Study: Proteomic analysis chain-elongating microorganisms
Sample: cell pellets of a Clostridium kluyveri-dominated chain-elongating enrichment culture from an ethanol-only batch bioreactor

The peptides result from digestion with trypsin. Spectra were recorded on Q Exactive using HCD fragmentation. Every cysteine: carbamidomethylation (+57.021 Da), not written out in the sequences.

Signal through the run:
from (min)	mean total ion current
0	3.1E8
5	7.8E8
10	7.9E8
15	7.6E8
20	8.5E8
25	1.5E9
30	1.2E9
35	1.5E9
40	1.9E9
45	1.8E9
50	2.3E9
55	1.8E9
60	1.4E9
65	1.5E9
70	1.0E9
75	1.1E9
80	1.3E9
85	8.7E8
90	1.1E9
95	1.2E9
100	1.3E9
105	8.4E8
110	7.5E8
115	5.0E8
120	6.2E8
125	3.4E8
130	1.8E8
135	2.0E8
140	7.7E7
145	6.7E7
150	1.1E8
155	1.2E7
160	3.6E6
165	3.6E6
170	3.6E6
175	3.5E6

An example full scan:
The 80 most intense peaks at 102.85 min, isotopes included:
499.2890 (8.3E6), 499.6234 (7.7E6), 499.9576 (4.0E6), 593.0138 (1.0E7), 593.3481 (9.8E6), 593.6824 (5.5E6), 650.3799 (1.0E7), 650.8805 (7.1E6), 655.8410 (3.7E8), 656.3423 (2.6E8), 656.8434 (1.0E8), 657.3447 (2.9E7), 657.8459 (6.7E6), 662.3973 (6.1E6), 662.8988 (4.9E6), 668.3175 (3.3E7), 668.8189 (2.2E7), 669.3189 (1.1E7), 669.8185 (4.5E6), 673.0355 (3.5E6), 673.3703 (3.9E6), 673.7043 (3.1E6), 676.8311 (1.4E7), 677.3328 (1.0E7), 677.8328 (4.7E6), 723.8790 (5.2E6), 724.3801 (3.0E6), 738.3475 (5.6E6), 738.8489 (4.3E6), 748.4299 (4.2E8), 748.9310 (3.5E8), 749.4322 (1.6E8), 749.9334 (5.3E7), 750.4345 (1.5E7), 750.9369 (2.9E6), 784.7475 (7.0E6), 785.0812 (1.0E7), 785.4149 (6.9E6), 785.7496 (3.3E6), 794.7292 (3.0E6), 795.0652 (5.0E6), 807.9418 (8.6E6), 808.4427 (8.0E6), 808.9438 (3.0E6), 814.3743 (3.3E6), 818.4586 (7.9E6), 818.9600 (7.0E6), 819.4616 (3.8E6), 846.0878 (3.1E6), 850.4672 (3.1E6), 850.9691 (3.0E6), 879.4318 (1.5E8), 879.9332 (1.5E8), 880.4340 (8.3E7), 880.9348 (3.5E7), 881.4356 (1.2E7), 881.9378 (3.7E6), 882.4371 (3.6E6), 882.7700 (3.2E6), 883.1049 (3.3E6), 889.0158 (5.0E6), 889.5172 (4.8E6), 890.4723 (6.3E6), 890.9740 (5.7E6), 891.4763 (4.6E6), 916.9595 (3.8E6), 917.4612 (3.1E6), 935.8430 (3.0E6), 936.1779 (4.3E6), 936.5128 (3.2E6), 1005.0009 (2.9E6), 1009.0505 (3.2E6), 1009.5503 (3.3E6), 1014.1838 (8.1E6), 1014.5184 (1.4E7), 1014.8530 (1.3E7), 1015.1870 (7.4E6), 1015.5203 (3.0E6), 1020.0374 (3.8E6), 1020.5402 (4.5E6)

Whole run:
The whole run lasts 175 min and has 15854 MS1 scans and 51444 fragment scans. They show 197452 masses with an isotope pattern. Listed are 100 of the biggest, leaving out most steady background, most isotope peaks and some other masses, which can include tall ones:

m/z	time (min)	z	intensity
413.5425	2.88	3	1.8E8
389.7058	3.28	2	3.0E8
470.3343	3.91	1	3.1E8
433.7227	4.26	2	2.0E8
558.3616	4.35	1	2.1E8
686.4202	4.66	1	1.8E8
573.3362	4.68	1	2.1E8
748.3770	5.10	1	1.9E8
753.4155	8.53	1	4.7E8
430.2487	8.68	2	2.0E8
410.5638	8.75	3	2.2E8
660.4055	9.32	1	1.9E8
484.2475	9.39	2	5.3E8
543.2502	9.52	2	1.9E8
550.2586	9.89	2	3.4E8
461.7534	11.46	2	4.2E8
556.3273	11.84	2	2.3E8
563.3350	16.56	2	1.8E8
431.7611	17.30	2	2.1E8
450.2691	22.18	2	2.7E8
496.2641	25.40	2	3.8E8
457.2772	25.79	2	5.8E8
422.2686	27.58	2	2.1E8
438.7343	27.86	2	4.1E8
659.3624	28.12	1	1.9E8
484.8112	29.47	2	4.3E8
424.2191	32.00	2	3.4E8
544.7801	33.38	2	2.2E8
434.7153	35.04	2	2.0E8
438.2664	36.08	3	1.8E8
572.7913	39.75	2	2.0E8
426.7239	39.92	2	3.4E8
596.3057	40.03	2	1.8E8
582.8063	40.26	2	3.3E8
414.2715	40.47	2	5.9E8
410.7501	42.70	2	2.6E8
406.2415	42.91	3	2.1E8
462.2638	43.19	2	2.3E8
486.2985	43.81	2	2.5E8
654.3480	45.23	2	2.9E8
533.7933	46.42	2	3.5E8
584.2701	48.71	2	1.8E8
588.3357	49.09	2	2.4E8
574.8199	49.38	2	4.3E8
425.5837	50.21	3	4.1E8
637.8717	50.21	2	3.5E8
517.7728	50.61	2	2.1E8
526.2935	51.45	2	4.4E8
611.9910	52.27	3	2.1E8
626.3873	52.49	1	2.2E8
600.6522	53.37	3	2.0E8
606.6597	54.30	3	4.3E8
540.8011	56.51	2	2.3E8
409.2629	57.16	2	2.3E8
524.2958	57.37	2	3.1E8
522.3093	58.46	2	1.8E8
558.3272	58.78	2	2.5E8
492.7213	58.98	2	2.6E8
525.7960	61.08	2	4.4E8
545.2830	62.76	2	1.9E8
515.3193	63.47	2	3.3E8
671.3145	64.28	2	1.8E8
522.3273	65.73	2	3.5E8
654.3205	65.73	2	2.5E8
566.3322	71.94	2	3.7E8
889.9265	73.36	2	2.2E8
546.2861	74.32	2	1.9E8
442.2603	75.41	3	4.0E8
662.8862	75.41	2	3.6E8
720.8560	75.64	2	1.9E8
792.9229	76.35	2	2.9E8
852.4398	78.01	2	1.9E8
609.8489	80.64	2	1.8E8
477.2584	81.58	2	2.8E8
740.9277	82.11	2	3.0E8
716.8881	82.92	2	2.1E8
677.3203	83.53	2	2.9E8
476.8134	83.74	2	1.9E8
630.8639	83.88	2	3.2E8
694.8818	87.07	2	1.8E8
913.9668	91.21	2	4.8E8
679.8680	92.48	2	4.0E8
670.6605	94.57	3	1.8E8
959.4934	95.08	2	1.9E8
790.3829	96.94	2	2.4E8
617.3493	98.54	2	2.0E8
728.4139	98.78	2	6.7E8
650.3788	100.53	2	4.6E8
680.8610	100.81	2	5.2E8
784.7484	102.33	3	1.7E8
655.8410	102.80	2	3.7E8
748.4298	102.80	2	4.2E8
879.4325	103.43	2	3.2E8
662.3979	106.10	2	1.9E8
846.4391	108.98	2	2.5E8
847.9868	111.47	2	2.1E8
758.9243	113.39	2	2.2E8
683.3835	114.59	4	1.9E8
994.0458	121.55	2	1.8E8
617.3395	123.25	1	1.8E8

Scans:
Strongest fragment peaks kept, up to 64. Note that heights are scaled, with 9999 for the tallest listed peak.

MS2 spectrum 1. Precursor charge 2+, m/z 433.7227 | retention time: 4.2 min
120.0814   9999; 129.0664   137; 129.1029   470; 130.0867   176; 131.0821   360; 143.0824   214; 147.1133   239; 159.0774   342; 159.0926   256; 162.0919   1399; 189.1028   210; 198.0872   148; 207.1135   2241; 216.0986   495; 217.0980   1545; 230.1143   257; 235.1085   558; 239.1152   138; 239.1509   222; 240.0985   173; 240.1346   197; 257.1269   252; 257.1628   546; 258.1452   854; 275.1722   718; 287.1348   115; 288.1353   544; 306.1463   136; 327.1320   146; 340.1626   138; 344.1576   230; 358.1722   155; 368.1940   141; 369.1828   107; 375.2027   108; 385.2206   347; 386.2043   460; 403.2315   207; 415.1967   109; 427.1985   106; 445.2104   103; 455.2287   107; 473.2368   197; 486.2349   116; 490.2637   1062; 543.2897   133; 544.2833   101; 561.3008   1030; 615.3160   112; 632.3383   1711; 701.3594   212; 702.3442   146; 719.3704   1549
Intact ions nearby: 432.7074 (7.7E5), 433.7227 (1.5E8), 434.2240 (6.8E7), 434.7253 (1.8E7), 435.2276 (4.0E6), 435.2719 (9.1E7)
Fragment assignments: 147.11 is y1+ +K, 275.17 is y2+ +Q, 403.23 is y3+ +Q, 490.26 is y4+ +S, 561.30 is y5+ +A, 632.34 is y6+ +A, 719.37 is y7+ +S, 235.11 is b2+ +FS, 306.15 is b3+ +A, 129.10 is y1-H2O+, 130.09 is y1-NH3+, 257.16 is y2-H2O+, 258.15 is y2-NH3+, 385.22 is y3-H2O+, 386.20 is y3-NH3+, 473.24 is y4-NH3+, 543.29 is y5-H2O+, 615.32 is y6-NH3+, 701.36 is y7-H2O+, 702.34 is y7-NH3+, 217.10 is b2-H2O+, 288.14 is b3-H2O+, 207.11 is a2+, 131.08 is internal SA-CO, 143.08 is internal AA, 159.08 is internal SA, 198.09 is internal SQ-H2O, 216.10 is internal SQ, 230.11 is internal SAA, 257.13 is internal QQ, 287.13 is internal ASQ, 344.16 is internal SQQ, 358.17 is internal AASQ, 415.20 is internal ASQQ, 120.08 is immonium F
Proposed peptides: {"FSAASQQK": "99%"}

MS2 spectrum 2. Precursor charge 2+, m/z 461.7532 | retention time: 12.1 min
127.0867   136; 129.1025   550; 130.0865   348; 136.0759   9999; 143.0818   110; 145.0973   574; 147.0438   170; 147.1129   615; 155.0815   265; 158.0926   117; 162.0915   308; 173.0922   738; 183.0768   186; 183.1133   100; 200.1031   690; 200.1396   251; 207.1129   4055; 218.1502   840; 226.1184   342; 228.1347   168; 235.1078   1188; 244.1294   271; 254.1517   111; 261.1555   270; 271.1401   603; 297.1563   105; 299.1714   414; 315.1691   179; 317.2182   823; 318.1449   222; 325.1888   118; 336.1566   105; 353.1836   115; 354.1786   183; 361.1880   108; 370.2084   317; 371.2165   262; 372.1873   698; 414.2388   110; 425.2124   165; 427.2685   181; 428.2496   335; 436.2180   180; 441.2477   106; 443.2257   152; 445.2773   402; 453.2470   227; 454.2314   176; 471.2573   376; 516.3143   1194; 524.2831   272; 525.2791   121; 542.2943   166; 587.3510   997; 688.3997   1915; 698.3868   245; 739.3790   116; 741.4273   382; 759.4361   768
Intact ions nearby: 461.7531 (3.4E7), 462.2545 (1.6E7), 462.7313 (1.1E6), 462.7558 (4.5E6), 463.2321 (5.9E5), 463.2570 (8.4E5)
Fragment assignments: 147.11 is y1+ +K, 218.15 is y2+ +A, 317.22 is y3+ +V, 445.28 is y4+ +Q, 516.31 is y5+ +A, 587.35 is y6+ +A, 688.40 is y7+ +T, 759.44 is y8+ +A, 235.11 is b2+ +YA, 336.16 is b3+ +T, 129.10 is y1-H2O+, 130.09 is y1-NH3+, 200.14 is y2-H2O+, 427.27 is y4-H2O+, 428.25 is y4-NH3+, 741.43 is y8-H2O+, 371.22 is y8-H2O++, 318.14 is b3-H2O+, 207.11 is a2+, 143.08 is internal AA, 145.10 is internal AT-CO, 155.08 is internal AT-H2O, 173.09 is internal AT, 200.10 is internal AQ, 226.12 is internal ATA-H2O, 228.13 is internal QV, 244.13 is internal ATA, 271.14 is internal AAQ, 299.17 is internal AQV, 315.17 is internal ATAA, 370.21 is internal AAQV, 372.19 is internal TAAQ, 136.08 is immonium Y
Proposed peptides: {"YATAAQVAK": "99%"}

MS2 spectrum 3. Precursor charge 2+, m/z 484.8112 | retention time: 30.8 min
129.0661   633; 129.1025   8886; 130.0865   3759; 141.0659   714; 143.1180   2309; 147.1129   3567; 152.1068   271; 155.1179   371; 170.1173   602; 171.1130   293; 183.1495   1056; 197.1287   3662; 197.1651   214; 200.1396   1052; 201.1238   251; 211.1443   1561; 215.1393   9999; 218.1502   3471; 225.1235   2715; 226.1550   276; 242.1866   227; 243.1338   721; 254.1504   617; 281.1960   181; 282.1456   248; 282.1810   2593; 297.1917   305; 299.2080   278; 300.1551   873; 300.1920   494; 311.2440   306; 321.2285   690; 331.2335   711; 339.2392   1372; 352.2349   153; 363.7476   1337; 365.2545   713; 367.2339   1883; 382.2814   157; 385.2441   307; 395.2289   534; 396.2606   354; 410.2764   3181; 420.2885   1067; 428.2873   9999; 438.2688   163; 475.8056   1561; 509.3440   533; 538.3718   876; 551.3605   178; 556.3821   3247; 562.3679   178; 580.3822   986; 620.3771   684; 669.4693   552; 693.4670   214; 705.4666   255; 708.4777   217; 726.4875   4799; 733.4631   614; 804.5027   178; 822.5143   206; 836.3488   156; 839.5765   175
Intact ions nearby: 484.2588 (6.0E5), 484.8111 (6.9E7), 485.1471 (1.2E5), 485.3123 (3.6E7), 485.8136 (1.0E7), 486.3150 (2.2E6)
Fragment assignments: 147.11 is y1+ +K, 218.15 is y2+ +A, 331.23 is y3+ +L, 428.29 is y4+ +P, 556.38 is y5+ +K, 669.47 is y6+ +I, 726.49 is y7+ +G, 363.75 is y7++, 839.58 is y8+ +L, 420.29 is y8++, 243.13 is b2+ +EL, 300.16 is b3+ +G, 822.51 is b8+, 129.10 is y1-H2O+, 130.09 is y1-NH3+, 200.14 is y2-H2O+, 201.12 is y2-NH3+, 410.28 is y4-H2O+, 225.12 is b2-H2O+, 282.15 is b3-H2O+, 395.23 is b4-H2O+, 620.38 is b6-H2O+, 733.46 is b7-H2O+, 367.23 is b7-H2O++, 804.50 is b8-H2O+, 215.14 is a2+, 475.81 is precursor-H2O++, 143.12 is internal LG-CO, 171.11 is internal LG, 183.15 is internal PL-CO, 211.14 is internal PL, 226.16 is internal KP, 242.19 is internal IK, 282.18 is internal PLA, 299.21 is internal GIK, 339.24 is internal IKP, 396.26 is internal GIKP
Proposed peptides: {"ELGIKPLAK": "99%"}

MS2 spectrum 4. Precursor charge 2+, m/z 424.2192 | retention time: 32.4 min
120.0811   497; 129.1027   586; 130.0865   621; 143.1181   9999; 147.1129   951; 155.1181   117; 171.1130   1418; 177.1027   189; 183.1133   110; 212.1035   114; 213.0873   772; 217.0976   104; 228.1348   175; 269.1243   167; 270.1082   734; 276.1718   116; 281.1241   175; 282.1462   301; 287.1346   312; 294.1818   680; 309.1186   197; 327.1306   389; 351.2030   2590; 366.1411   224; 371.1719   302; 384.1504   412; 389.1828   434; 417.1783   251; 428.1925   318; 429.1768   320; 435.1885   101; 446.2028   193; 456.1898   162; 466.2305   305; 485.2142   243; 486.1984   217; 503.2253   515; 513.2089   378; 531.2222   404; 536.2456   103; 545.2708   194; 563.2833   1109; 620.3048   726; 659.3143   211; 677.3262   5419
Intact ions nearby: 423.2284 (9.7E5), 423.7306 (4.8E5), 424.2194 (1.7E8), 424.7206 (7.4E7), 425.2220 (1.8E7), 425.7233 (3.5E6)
Fragment assignments: 147.11 is y1+ +K, 294.18 is y2+ +F, 351.20 is y3+ +G, 466.23 is y4+ +D, 563.28 is y5+ +P, 282.15 is y5++, 620.30 is y6+ +G, 677.33 is y7+ +G, 171.11 is b2+ +GL, 228.13 is b3+ +G, 129.10 is y1-H2O+, 130.09 is y1-NH3+, 276.17 is y2-H2O+, 545.27 is y5-H2O+, 659.31 is y7-H2O+, 536.25 is b7-H2O+, 143.12 is a2+, 212.10 is internal GGP, 213.09 is internal PD, 270.11 is internal GPD, 327.13 is internal GGPD, 417.18 is internal PDGF, 120.08 is immonium F
Proposed peptides: {"GLGGPDGFK": "99%"}

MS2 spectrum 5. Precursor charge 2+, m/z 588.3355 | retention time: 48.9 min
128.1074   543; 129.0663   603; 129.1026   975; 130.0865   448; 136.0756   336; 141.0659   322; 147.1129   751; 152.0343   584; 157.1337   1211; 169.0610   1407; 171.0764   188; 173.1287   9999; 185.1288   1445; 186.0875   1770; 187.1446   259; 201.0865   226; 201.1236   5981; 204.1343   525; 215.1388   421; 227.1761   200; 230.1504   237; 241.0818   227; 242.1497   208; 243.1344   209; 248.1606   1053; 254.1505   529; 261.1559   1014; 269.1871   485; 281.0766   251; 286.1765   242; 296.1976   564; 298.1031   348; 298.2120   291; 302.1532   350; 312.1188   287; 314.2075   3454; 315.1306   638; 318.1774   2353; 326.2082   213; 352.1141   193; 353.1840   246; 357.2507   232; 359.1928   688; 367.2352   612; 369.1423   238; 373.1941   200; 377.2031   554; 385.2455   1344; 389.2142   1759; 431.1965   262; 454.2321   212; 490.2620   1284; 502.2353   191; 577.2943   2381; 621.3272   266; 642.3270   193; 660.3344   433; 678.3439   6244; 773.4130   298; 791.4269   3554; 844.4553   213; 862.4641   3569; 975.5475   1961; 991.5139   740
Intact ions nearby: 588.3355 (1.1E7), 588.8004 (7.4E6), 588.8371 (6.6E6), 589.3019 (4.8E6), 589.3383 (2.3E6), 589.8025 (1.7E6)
Fragment assignments: 147.11 is y1+ +K, 204.13 is y2+ +G, 261.16 is y3+ +G, 678.34 is y8+, 791.43 is y9+ +I, 862.46 is y10+ +A, 975.55 is y11+ +L, 201.12 is b2+ +SI, 314.21 is b3+ +L, 385.25 is b4+ +A, 129.10 is y1-H2O+, 130.09 is y1-NH3+, 660.33 is y8-H2O+, 773.41 is y9-H2O+, 844.46 is y10-H2O+, 296.20 is b3-H2O+, 367.24 is b4-H2O+, 173.13 is a2+, 357.25 is a4+, 129.07 is internal AG, 157.13 is internal LA-CO, 185.13 is internal LA, 186.09 is internal AGG, 227.18 is internal IL, 298.21 is internal ILA, 359.19 is internal AISS
Proposed peptides: {"SILAISSTAAGGK": "75%"}

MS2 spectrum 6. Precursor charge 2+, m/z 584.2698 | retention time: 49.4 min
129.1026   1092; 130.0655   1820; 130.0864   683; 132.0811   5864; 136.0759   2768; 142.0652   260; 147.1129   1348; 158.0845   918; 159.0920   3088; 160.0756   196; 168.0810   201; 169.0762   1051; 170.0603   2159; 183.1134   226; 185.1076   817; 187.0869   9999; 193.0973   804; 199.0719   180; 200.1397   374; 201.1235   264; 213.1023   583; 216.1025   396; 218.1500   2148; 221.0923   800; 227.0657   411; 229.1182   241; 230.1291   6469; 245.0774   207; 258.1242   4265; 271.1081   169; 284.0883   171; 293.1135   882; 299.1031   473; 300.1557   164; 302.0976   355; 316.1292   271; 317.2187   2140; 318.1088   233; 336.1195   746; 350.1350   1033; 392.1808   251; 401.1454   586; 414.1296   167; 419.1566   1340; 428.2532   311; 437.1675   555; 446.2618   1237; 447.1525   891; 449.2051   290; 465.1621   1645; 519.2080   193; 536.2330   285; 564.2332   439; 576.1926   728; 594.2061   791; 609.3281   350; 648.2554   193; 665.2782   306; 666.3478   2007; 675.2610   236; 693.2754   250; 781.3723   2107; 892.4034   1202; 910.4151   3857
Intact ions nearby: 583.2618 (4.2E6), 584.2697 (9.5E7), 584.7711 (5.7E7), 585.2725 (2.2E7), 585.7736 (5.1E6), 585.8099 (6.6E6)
Fragment assignments: 147.11 is y1+ +K, 218.15 is y2+ +A, 317.22 is y3+ +V, 446.26 is y4+ +E, 609.33 is y5+ +Y, 666.35 is y6+ +G, 781.37 is y7+ +D, 910.42 is y8+ +E, 258.12 is b2+ +AW, 129.10 is y1-H2O+, 130.09 is y1-NH3+, 200.14 is y2-H2O+, 201.12 is y2-NH3+, 428.25 is y4-H2O+, 892.40 is y8-H2O+, 230.13 is a2+, 193.10 is internal GY-CO, 221.09 is internal GY, 227.07 is internal ED-H2O, 229.12 is internal EV, 245.08 is internal ED, 284.09 is internal EDG-H2O, 293.11 is internal YE, 300.16 is internal EVA, 302.10 is internal EDG, 316.13 is internal WE, 336.12 is internal DGY, 350.14 is internal GYE, 392.18 is internal YEV, 449.21 is internal GYEV, 465.16 is internal EDGY, 136.08 is immonium Y, 159.09 is immonium W
Proposed peptides: {"AWEDGYEVAK": "99%"}

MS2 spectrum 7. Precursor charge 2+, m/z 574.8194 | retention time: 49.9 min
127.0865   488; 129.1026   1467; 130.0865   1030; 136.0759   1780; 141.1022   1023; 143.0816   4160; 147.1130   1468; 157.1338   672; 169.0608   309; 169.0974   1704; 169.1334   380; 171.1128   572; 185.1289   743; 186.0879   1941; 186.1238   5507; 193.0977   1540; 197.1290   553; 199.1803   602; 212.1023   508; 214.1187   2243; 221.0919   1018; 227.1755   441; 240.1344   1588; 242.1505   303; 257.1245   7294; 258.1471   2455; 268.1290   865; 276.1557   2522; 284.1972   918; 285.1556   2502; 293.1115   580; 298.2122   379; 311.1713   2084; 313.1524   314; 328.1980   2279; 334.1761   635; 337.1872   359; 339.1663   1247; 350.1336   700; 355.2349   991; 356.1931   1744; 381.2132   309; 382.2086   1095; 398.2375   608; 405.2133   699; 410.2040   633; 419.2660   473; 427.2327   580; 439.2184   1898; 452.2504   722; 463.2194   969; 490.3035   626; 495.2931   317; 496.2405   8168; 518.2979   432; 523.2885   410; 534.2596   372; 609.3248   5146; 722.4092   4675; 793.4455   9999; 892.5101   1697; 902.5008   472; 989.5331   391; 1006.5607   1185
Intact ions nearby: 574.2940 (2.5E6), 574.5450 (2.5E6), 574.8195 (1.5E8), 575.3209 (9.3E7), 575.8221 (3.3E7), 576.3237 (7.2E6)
Fragment assignments: 147.11 is y1+ +K, 276.16 is y2+ +E, 439.22 is y3+ +Y, 496.24 is y4+ +G, 609.32 is y5+ +I, 722.41 is y6+ +L, 793.45 is y7+ +A, 892.51 is y8+ +V, 1006.56 is y9+ +N, 143.08 is b2+ +AA, 257.12 is b3+ +N, 356.19 is b4+ +V, 427.23 is b5+ +A, 129.10 is y1-H2O+, 130.09 is y1-NH3+, 258.15 is y2-H2O+, 989.53 is y9-NH3+, 339.17 is b4-NH3+, 410.20 is b5-NH3+, 523.29 is b6-NH3+, 328.20 is a4+, 157.13 is internal AL-CO, 171.11 is internal VA, 185.13 is internal AL, 186.09 is internal AN, 186.12 is internal NV-CO, 193.10 is internal GY-CO, 199.18 is internal LI-CO, 214.12 is internal NV, 221.09 is internal GY, 227.18 is internal LI, 284.20 is internal VAL, 285.16 is internal ANV, 293.11 is internal YE, 298.21 is internal ALI, 334.18 is internal IGY, 350.13 is internal GYE, 355.23 is internal ALIG, 398.24 is internal NVAL, 463.22 is internal IGYE, 136.08 is immonium Y
Proposed peptides: {"AANVALIGYEK": "99%"}

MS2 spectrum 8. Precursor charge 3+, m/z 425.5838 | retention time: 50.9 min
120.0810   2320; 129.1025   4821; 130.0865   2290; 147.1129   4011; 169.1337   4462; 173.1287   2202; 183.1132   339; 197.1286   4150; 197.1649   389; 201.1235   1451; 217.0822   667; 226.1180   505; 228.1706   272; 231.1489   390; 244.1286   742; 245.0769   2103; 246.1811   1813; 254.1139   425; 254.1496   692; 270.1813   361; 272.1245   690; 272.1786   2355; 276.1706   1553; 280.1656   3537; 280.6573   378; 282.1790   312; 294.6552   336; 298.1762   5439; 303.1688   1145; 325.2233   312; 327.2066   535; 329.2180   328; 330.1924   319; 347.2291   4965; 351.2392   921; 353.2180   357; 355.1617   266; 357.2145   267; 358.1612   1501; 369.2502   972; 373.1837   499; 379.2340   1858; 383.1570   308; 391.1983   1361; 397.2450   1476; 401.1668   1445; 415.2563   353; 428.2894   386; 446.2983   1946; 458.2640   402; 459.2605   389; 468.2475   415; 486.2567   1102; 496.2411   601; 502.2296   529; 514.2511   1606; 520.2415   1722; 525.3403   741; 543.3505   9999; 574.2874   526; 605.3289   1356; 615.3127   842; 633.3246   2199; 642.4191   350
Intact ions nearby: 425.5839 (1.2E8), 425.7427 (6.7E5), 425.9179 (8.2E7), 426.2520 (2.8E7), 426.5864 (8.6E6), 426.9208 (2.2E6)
Fragment assignments: 147.11 is y1+ +K, 246.18 is y2+ +V, 347.23 is y3+ +T, 446.30 is y4+ +V, 543.35 is y5+ +P, 272.18 is y5++, 642.42 is y6+ +V, 276.17 is b2+ +FK, 391.20 is b3+ +D, 520.24 is b4+ +E, 633.32 is b5+ +I, 129.10 is y1-H2O+, 130.09 is y1-NH3+, 228.17 is y2-H2O+, 329.22 is y3-H2O+, 428.29 is y4-H2O+, 525.34 is y5-H2O+, 369.25 is y7-H2O++, 373.18 is b3-H2O+, 502.23 is b4-H2O+, 615.31 is b5-H2O+, 605.33 is a5+, 169.13 is internal VP-CO, 173.13 is internal VT-CO, 183.11 is internal VT-H2O, 197.13 is internal VP, 201.12 is internal VT, 217.08 is internal DE-CO, 244.13 is internal KD, 245.08 is internal DE, 280.17 is internal PVT-H2O, 298.18 is internal PVT, 358.16 is internal DEI, 397.25 is internal VPVT, 486.26 is internal KDEI, 120.08 is immonium F
Proposed peptides: {"FKDEIVPVTVK": "99%"}

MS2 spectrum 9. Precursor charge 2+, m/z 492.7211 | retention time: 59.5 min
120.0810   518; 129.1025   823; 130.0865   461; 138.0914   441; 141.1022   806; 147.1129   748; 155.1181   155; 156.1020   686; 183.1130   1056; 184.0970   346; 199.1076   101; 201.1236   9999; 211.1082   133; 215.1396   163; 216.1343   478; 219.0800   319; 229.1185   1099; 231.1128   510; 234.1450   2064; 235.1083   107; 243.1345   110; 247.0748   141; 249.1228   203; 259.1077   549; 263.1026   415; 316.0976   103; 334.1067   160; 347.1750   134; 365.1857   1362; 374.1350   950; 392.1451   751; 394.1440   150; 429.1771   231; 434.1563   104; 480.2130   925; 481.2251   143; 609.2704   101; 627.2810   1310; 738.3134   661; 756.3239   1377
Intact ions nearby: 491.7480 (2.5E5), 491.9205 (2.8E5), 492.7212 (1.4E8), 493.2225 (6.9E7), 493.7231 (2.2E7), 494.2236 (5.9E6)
Fragment assignments: 147.11 is y1+ +K, 234.15 is y2+ +S, 365.19 is y3+ +M, 480.21 is y4+ +D, 627.28 is y5+ +F, 756.32 is y6+ +E, 229.12 is b2+ +DL, 129.10 is y1-H2O+, 130.09 is y1-NH3+, 216.13 is y2-H2O+, 347.18 is y3-H2O+, 609.27 is y5-H2O+, 738.31 is y6-H2O+, 211.11 is b2-H2O+, 201.12 is a2+, 215.14 is internal LE-CO, 219.08 is internal MS, 235.11 is internal FD-CO, 243.13 is internal LE, 247.07 is internal DM, 263.10 is internal FD, 316.10 is internal DMS-H2O, 334.11 is internal DMS, 374.14 is internal EFD-H2O, 392.15 is internal EFD, 394.14 is internal FDM, 120.08 is immonium F
Proposed peptides: {"DLEFDMSK": "99%"}

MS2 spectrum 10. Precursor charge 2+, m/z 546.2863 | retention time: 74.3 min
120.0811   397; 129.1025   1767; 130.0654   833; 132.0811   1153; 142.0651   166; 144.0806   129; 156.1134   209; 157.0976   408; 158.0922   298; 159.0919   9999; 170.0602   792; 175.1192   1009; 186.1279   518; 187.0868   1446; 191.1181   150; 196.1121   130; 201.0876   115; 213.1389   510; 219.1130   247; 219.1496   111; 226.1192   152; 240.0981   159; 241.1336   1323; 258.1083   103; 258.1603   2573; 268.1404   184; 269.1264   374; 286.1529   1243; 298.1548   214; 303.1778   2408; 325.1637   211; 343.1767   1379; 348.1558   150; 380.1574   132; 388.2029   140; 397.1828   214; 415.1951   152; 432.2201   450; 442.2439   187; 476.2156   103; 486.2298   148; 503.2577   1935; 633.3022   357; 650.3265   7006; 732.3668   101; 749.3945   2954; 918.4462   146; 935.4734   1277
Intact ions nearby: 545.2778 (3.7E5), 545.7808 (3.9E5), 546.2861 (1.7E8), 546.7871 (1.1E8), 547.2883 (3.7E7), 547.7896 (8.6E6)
Fragment assignments: 175.12 is y1+ +R, 303.18 is y2+ +Q, 432.22 is y3+ +E, 503.26 is y4+ +A, 650.33 is y5+ +F, 749.39 is y6+ +V, 935.47 is y7+ +W, 157.10 is b2+ +GV, 343.18 is b3+ +W, 442.24 is b4+ +V, 158.09 is y1-NH3+, 286.15 is y2-NH3+, 415.20 is y3-NH3+, 486.23 is y4-NH3+, 633.30 is y5-NH3+, 732.37 is y6-NH3+, 918.45 is y7-NH3+, 325.16 is b3-H2O+, 129.10 is a2+, 191.12 is internal FA-CO, 201.09 is internal AE, 219.11 is internal FA, 240.10 is internal EQ-H2O, 258.11 is internal EQ, 348.16 is internal FAE, 476.22 is internal FAEQ, 120.08 is immonium F, 159.09 is immonium W
Proposed peptides: {"GVWVFAEQR": "99%"}

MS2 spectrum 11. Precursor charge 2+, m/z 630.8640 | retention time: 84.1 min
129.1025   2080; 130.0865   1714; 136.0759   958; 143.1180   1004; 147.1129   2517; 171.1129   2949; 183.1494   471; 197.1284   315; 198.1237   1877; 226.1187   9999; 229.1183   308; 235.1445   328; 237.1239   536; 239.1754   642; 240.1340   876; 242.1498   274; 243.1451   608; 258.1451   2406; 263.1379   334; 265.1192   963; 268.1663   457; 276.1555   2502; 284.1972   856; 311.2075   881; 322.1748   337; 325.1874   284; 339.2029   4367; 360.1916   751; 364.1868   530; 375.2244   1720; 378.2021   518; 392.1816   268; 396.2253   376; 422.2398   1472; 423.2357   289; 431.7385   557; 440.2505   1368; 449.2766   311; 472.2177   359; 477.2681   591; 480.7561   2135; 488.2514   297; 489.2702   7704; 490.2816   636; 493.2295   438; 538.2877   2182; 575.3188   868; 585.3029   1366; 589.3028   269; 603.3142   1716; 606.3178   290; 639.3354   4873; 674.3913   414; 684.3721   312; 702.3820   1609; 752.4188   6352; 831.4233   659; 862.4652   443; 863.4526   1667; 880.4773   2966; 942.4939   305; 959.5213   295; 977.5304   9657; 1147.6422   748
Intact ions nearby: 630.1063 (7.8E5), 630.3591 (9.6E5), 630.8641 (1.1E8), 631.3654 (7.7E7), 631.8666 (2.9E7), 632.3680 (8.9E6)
Fragment assignments: 147.11 is y1+ +K, 276.16 is y2+ +E, 375.22 is y3+ +V, 538.29 is y4+ +Y, 639.34 is y5+ +T, 752.42 is y6+ +I, 880.48 is y7+ +Q, 977.53 is y8+ +P, 489.27 is y8++, 1147.64 is y10+ +GI, 171.11 is b2+ +LG, 284.20 is b3+ +I, 129.10 is y1-H2O+, 130.09 is y1-NH3+, 258.15 is y2-H2O+, 862.47 is y7-H2O+, 863.45 is y7-NH3+, 431.74 is y7-H2O++, 959.52 is y8-H2O+, 480.76 is y8-NH3++, 143.12 is a2+, 198.12 is internal PQ-CO, 226.12 is internal PQ, 229.12 is internal VE, 235.14 is internal YV-CO, 237.12 is internal TY-CO, 242.15 is internal QI, 263.14 is internal YV, 265.12 is internal TY, 268.17 is internal GIP, 339.20 is internal IPQ, 360.19 is internal ITY-H2O, 364.19 is internal TYV, 378.20 is internal ITY, 392.18 is internal YVE, 396.23 is internal GIPQ, 440.25 is internal PQIT, 477.27 is internal ITYV, 493.23 is internal TYVE, 603.31 is internal PQITY, 702.38 is internal PQITYV, 136.08 is immonium Y
Proposed peptides: {"LGIPQITYVEK": "99%"}

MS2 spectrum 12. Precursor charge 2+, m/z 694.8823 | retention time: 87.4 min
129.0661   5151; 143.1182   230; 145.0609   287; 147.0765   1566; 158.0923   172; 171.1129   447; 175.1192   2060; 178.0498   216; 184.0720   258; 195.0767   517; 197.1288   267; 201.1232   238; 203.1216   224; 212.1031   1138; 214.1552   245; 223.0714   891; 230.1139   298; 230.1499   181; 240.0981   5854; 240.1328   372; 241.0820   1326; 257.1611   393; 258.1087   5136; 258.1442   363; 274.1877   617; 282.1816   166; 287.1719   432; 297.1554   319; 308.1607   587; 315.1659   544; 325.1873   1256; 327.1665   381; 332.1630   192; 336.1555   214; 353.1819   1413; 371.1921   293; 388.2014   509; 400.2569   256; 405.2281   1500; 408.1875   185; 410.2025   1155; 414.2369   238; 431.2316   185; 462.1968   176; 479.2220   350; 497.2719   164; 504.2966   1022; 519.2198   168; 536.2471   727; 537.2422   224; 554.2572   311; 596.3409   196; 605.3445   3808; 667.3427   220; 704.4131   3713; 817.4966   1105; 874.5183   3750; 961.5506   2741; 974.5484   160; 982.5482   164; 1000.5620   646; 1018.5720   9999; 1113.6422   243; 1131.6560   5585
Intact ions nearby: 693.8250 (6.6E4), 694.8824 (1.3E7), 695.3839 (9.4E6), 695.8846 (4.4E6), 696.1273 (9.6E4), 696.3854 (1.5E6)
Fragment assignments: 175.12 is y1+ +R, 274.19 is y2+ +V, 405.23 is y3+ +M, 504.30 is y4+ +V, 605.34 is y5+ +T, 704.41 is y6+ +V, 817.50 is y7+ +L, 874.52 is y8+ +G, 961.55 is y9+ +S, 1018.57 is y10+ +G, 1131.66 is y11+ +I, 258.11 is b2+ +EQ, 371.19 is b3+ +I, 158.09 is y1-NH3+, 257.16 is y2-NH3+, 388.20 is y3-NH3+, 1000.56 is y10-H2O+, 1113.64 is y11-H2O+, 240.10 is b2-H2O+, 241.08 is b2-NH3+, 353.18 is b3-H2O+, 410.20 is b4-H2O+, 554.26 is b6-H2O+, 667.34 is b7-H2O+, 230.11 is a2+, 143.12 is internal IG-CO, 145.06 is internal GS, 171.11 is internal IG, 201.12 is internal VT, 240.13 is internal IGS-H2O, 258.14 is internal IGS, 315.17 is internal IGSG, 332.16 is internal TVM, 431.23 is internal VTVM
Proposed peptides: {"EQIGSGLVTVMVR": "99%"}

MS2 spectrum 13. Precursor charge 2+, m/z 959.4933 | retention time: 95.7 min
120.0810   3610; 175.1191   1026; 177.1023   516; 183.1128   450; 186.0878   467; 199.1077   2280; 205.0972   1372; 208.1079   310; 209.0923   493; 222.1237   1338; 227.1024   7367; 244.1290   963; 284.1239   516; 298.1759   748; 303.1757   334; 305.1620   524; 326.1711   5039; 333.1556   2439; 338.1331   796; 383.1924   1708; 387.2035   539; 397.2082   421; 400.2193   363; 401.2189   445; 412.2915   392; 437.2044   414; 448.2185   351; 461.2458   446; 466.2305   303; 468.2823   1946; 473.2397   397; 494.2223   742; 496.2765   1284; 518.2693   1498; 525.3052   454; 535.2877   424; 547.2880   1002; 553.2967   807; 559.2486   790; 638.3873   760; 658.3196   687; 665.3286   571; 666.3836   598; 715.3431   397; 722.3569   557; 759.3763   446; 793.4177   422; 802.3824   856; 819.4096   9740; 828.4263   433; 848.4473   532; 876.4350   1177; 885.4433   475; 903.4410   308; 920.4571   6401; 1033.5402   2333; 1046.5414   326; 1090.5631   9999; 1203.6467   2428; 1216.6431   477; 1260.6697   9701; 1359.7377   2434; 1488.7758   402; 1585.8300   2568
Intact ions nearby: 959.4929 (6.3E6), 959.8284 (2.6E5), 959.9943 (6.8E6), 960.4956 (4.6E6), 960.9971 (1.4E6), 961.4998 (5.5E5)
Fragment assignments: 175.12 is y1+ +R, 303.18 is y2+ +Q, 461.25 is y4+ +GT, 518.27 is y5+ +G, 665.33 is y6+ +F, 722.36 is y7+ +G, 819.41 is y8+ +P, 920.46 is y9+ +T, 1033.54 is y10+ +I, 1090.56 is y11+ +G, 1203.65 is y12+ +L, 1260.67 is y13+ +G, 1359.74 is y14+ +V, 1488.78 is y15+ +E, 1585.83 is y16+ +P, 793.42 is y16++, 205.10 is b2+ +FG, 333.16 is b3+ +Q, 559.25 is b5+ +PE, 658.32 is b6+ +V, 715.34 is b7+ +G, 828.43 is b8+ +L, 885.44 is b9+ +G, 802.38 is y8-NH3+, 848.45 is y17-H2O++, 177.10 is a2+, 305.16 is a3+, 186.09 is internal GQ, 199.11 is internal TP, 209.09 is internal PE-H2O, 227.10 is internal PE, 326.17 is internal PEV, 383.19 is internal PEVG, 496.28 is internal PEVGL, 553.30 is internal PEVGLG, 120.08 is immonium F
Proposed peptides: {"FGQPEVGLGITPGFGGTQR": "99%"}

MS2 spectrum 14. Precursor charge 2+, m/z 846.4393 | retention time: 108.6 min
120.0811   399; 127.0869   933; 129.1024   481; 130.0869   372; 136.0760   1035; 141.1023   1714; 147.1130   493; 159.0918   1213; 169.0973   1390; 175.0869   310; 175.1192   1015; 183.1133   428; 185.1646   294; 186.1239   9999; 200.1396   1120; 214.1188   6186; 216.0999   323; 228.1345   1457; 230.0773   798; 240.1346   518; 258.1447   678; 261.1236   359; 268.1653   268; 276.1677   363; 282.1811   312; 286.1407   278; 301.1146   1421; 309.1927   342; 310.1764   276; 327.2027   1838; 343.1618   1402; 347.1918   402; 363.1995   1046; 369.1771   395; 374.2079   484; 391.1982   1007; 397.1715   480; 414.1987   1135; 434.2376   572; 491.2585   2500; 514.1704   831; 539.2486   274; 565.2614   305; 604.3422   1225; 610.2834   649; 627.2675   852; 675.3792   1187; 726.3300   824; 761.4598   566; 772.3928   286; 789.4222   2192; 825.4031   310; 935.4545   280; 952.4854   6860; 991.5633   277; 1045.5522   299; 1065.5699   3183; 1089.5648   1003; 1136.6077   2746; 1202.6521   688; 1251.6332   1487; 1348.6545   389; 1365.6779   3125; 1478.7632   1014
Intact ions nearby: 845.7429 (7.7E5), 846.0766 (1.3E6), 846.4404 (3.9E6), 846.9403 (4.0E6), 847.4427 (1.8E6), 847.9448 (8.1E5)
Fragment assignments: 175.12 is y1+ +R, 276.17 is y2+ +T, 363.20 is y3+ +S, 434.24 is y4+ +A, 491.26 is y5+ +G, 604.34 is y6+ +L, 675.38 is y7+ +A, 789.42 is y8+ +N, 952.49 is y9+ +Y, 1065.57 is y10+ +I, 1136.61 is y11+ +A, 1251.63 is y12+ +D, 1365.68 is y13+ +N, 1478.76 is y14+ +I, 214.12 is b2+ +NV, 327.20 is b3+ +I, 772.39 is y8-NH3+, 935.45 is y9-NH3+, 1348.65 is y13-NH3+, 309.19 is b3-H2O+, 310.18 is b3-NH3+, 539.25 is b5-NH3+, 610.28 is b6-NH3+, 186.12 is a2+, 200.14 is internal IN-CO, 216.10 is internal GAS, 228.13 is internal IN, 230.08 is internal ND, 301.11 is internal NDA, 343.16 is internal IND, 391.20 is internal IYN, 414.20 is internal INDA, 136.08 is immonium Y
Proposed peptides: {"NVINDAIYNALGASTR": "99%"}

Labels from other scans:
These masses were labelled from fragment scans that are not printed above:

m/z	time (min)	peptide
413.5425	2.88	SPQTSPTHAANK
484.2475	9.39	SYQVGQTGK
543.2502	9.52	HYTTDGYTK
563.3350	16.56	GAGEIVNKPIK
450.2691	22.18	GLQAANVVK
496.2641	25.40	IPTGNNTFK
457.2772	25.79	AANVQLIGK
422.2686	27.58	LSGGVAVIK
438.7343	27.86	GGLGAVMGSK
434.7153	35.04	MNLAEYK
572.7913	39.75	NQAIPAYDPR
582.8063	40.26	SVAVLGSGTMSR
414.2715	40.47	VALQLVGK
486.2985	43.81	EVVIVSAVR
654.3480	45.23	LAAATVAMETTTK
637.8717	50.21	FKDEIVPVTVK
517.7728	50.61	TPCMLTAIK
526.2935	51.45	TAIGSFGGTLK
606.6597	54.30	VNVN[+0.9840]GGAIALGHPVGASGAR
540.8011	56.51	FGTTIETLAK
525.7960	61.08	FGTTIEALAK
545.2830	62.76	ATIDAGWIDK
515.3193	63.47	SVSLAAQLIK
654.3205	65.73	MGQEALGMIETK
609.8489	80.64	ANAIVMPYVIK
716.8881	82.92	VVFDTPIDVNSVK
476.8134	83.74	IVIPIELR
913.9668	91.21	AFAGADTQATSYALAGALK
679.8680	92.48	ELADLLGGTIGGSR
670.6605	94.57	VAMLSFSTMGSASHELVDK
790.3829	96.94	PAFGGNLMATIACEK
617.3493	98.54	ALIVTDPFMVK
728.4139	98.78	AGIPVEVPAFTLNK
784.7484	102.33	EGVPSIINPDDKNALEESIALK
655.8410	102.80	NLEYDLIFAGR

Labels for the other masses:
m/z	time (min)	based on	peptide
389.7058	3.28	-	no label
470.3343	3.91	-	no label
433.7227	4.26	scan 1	FSAASQQK
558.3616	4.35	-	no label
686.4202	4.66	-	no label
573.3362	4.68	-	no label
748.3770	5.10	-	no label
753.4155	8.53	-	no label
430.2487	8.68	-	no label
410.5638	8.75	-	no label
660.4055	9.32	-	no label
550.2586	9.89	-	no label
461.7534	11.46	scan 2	YATAAQVAK
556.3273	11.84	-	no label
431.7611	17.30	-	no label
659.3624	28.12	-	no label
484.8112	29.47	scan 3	ELGIKPLAK
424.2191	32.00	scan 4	GLGGPDGFK
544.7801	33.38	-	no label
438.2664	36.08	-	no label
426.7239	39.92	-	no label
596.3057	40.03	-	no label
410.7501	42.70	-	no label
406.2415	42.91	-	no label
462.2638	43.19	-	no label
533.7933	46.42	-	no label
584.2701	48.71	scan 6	AWEDGYEVAK
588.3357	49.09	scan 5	SILAISSTAAGGK (uncertain)
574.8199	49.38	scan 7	AANVALIGYEK
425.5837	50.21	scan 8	FKDEIVPVTVK
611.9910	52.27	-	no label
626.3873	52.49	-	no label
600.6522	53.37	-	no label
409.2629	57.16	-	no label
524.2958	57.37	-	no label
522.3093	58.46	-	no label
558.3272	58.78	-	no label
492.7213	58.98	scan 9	DLEFDMSK
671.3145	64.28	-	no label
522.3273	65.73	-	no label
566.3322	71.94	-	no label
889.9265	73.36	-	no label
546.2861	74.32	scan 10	GVWVFAEQR
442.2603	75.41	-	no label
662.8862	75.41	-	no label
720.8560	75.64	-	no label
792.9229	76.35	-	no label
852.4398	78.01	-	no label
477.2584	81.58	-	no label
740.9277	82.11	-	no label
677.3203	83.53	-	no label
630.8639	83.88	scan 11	LGIPQITYVEK
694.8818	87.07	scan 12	EQIGSGLVTVMVR
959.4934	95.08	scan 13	FGQPEVGLGITPGFGGTQR
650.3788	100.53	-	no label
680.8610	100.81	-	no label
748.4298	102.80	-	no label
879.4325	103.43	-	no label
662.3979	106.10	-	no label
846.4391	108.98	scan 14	NVINDAIYNALGASTR
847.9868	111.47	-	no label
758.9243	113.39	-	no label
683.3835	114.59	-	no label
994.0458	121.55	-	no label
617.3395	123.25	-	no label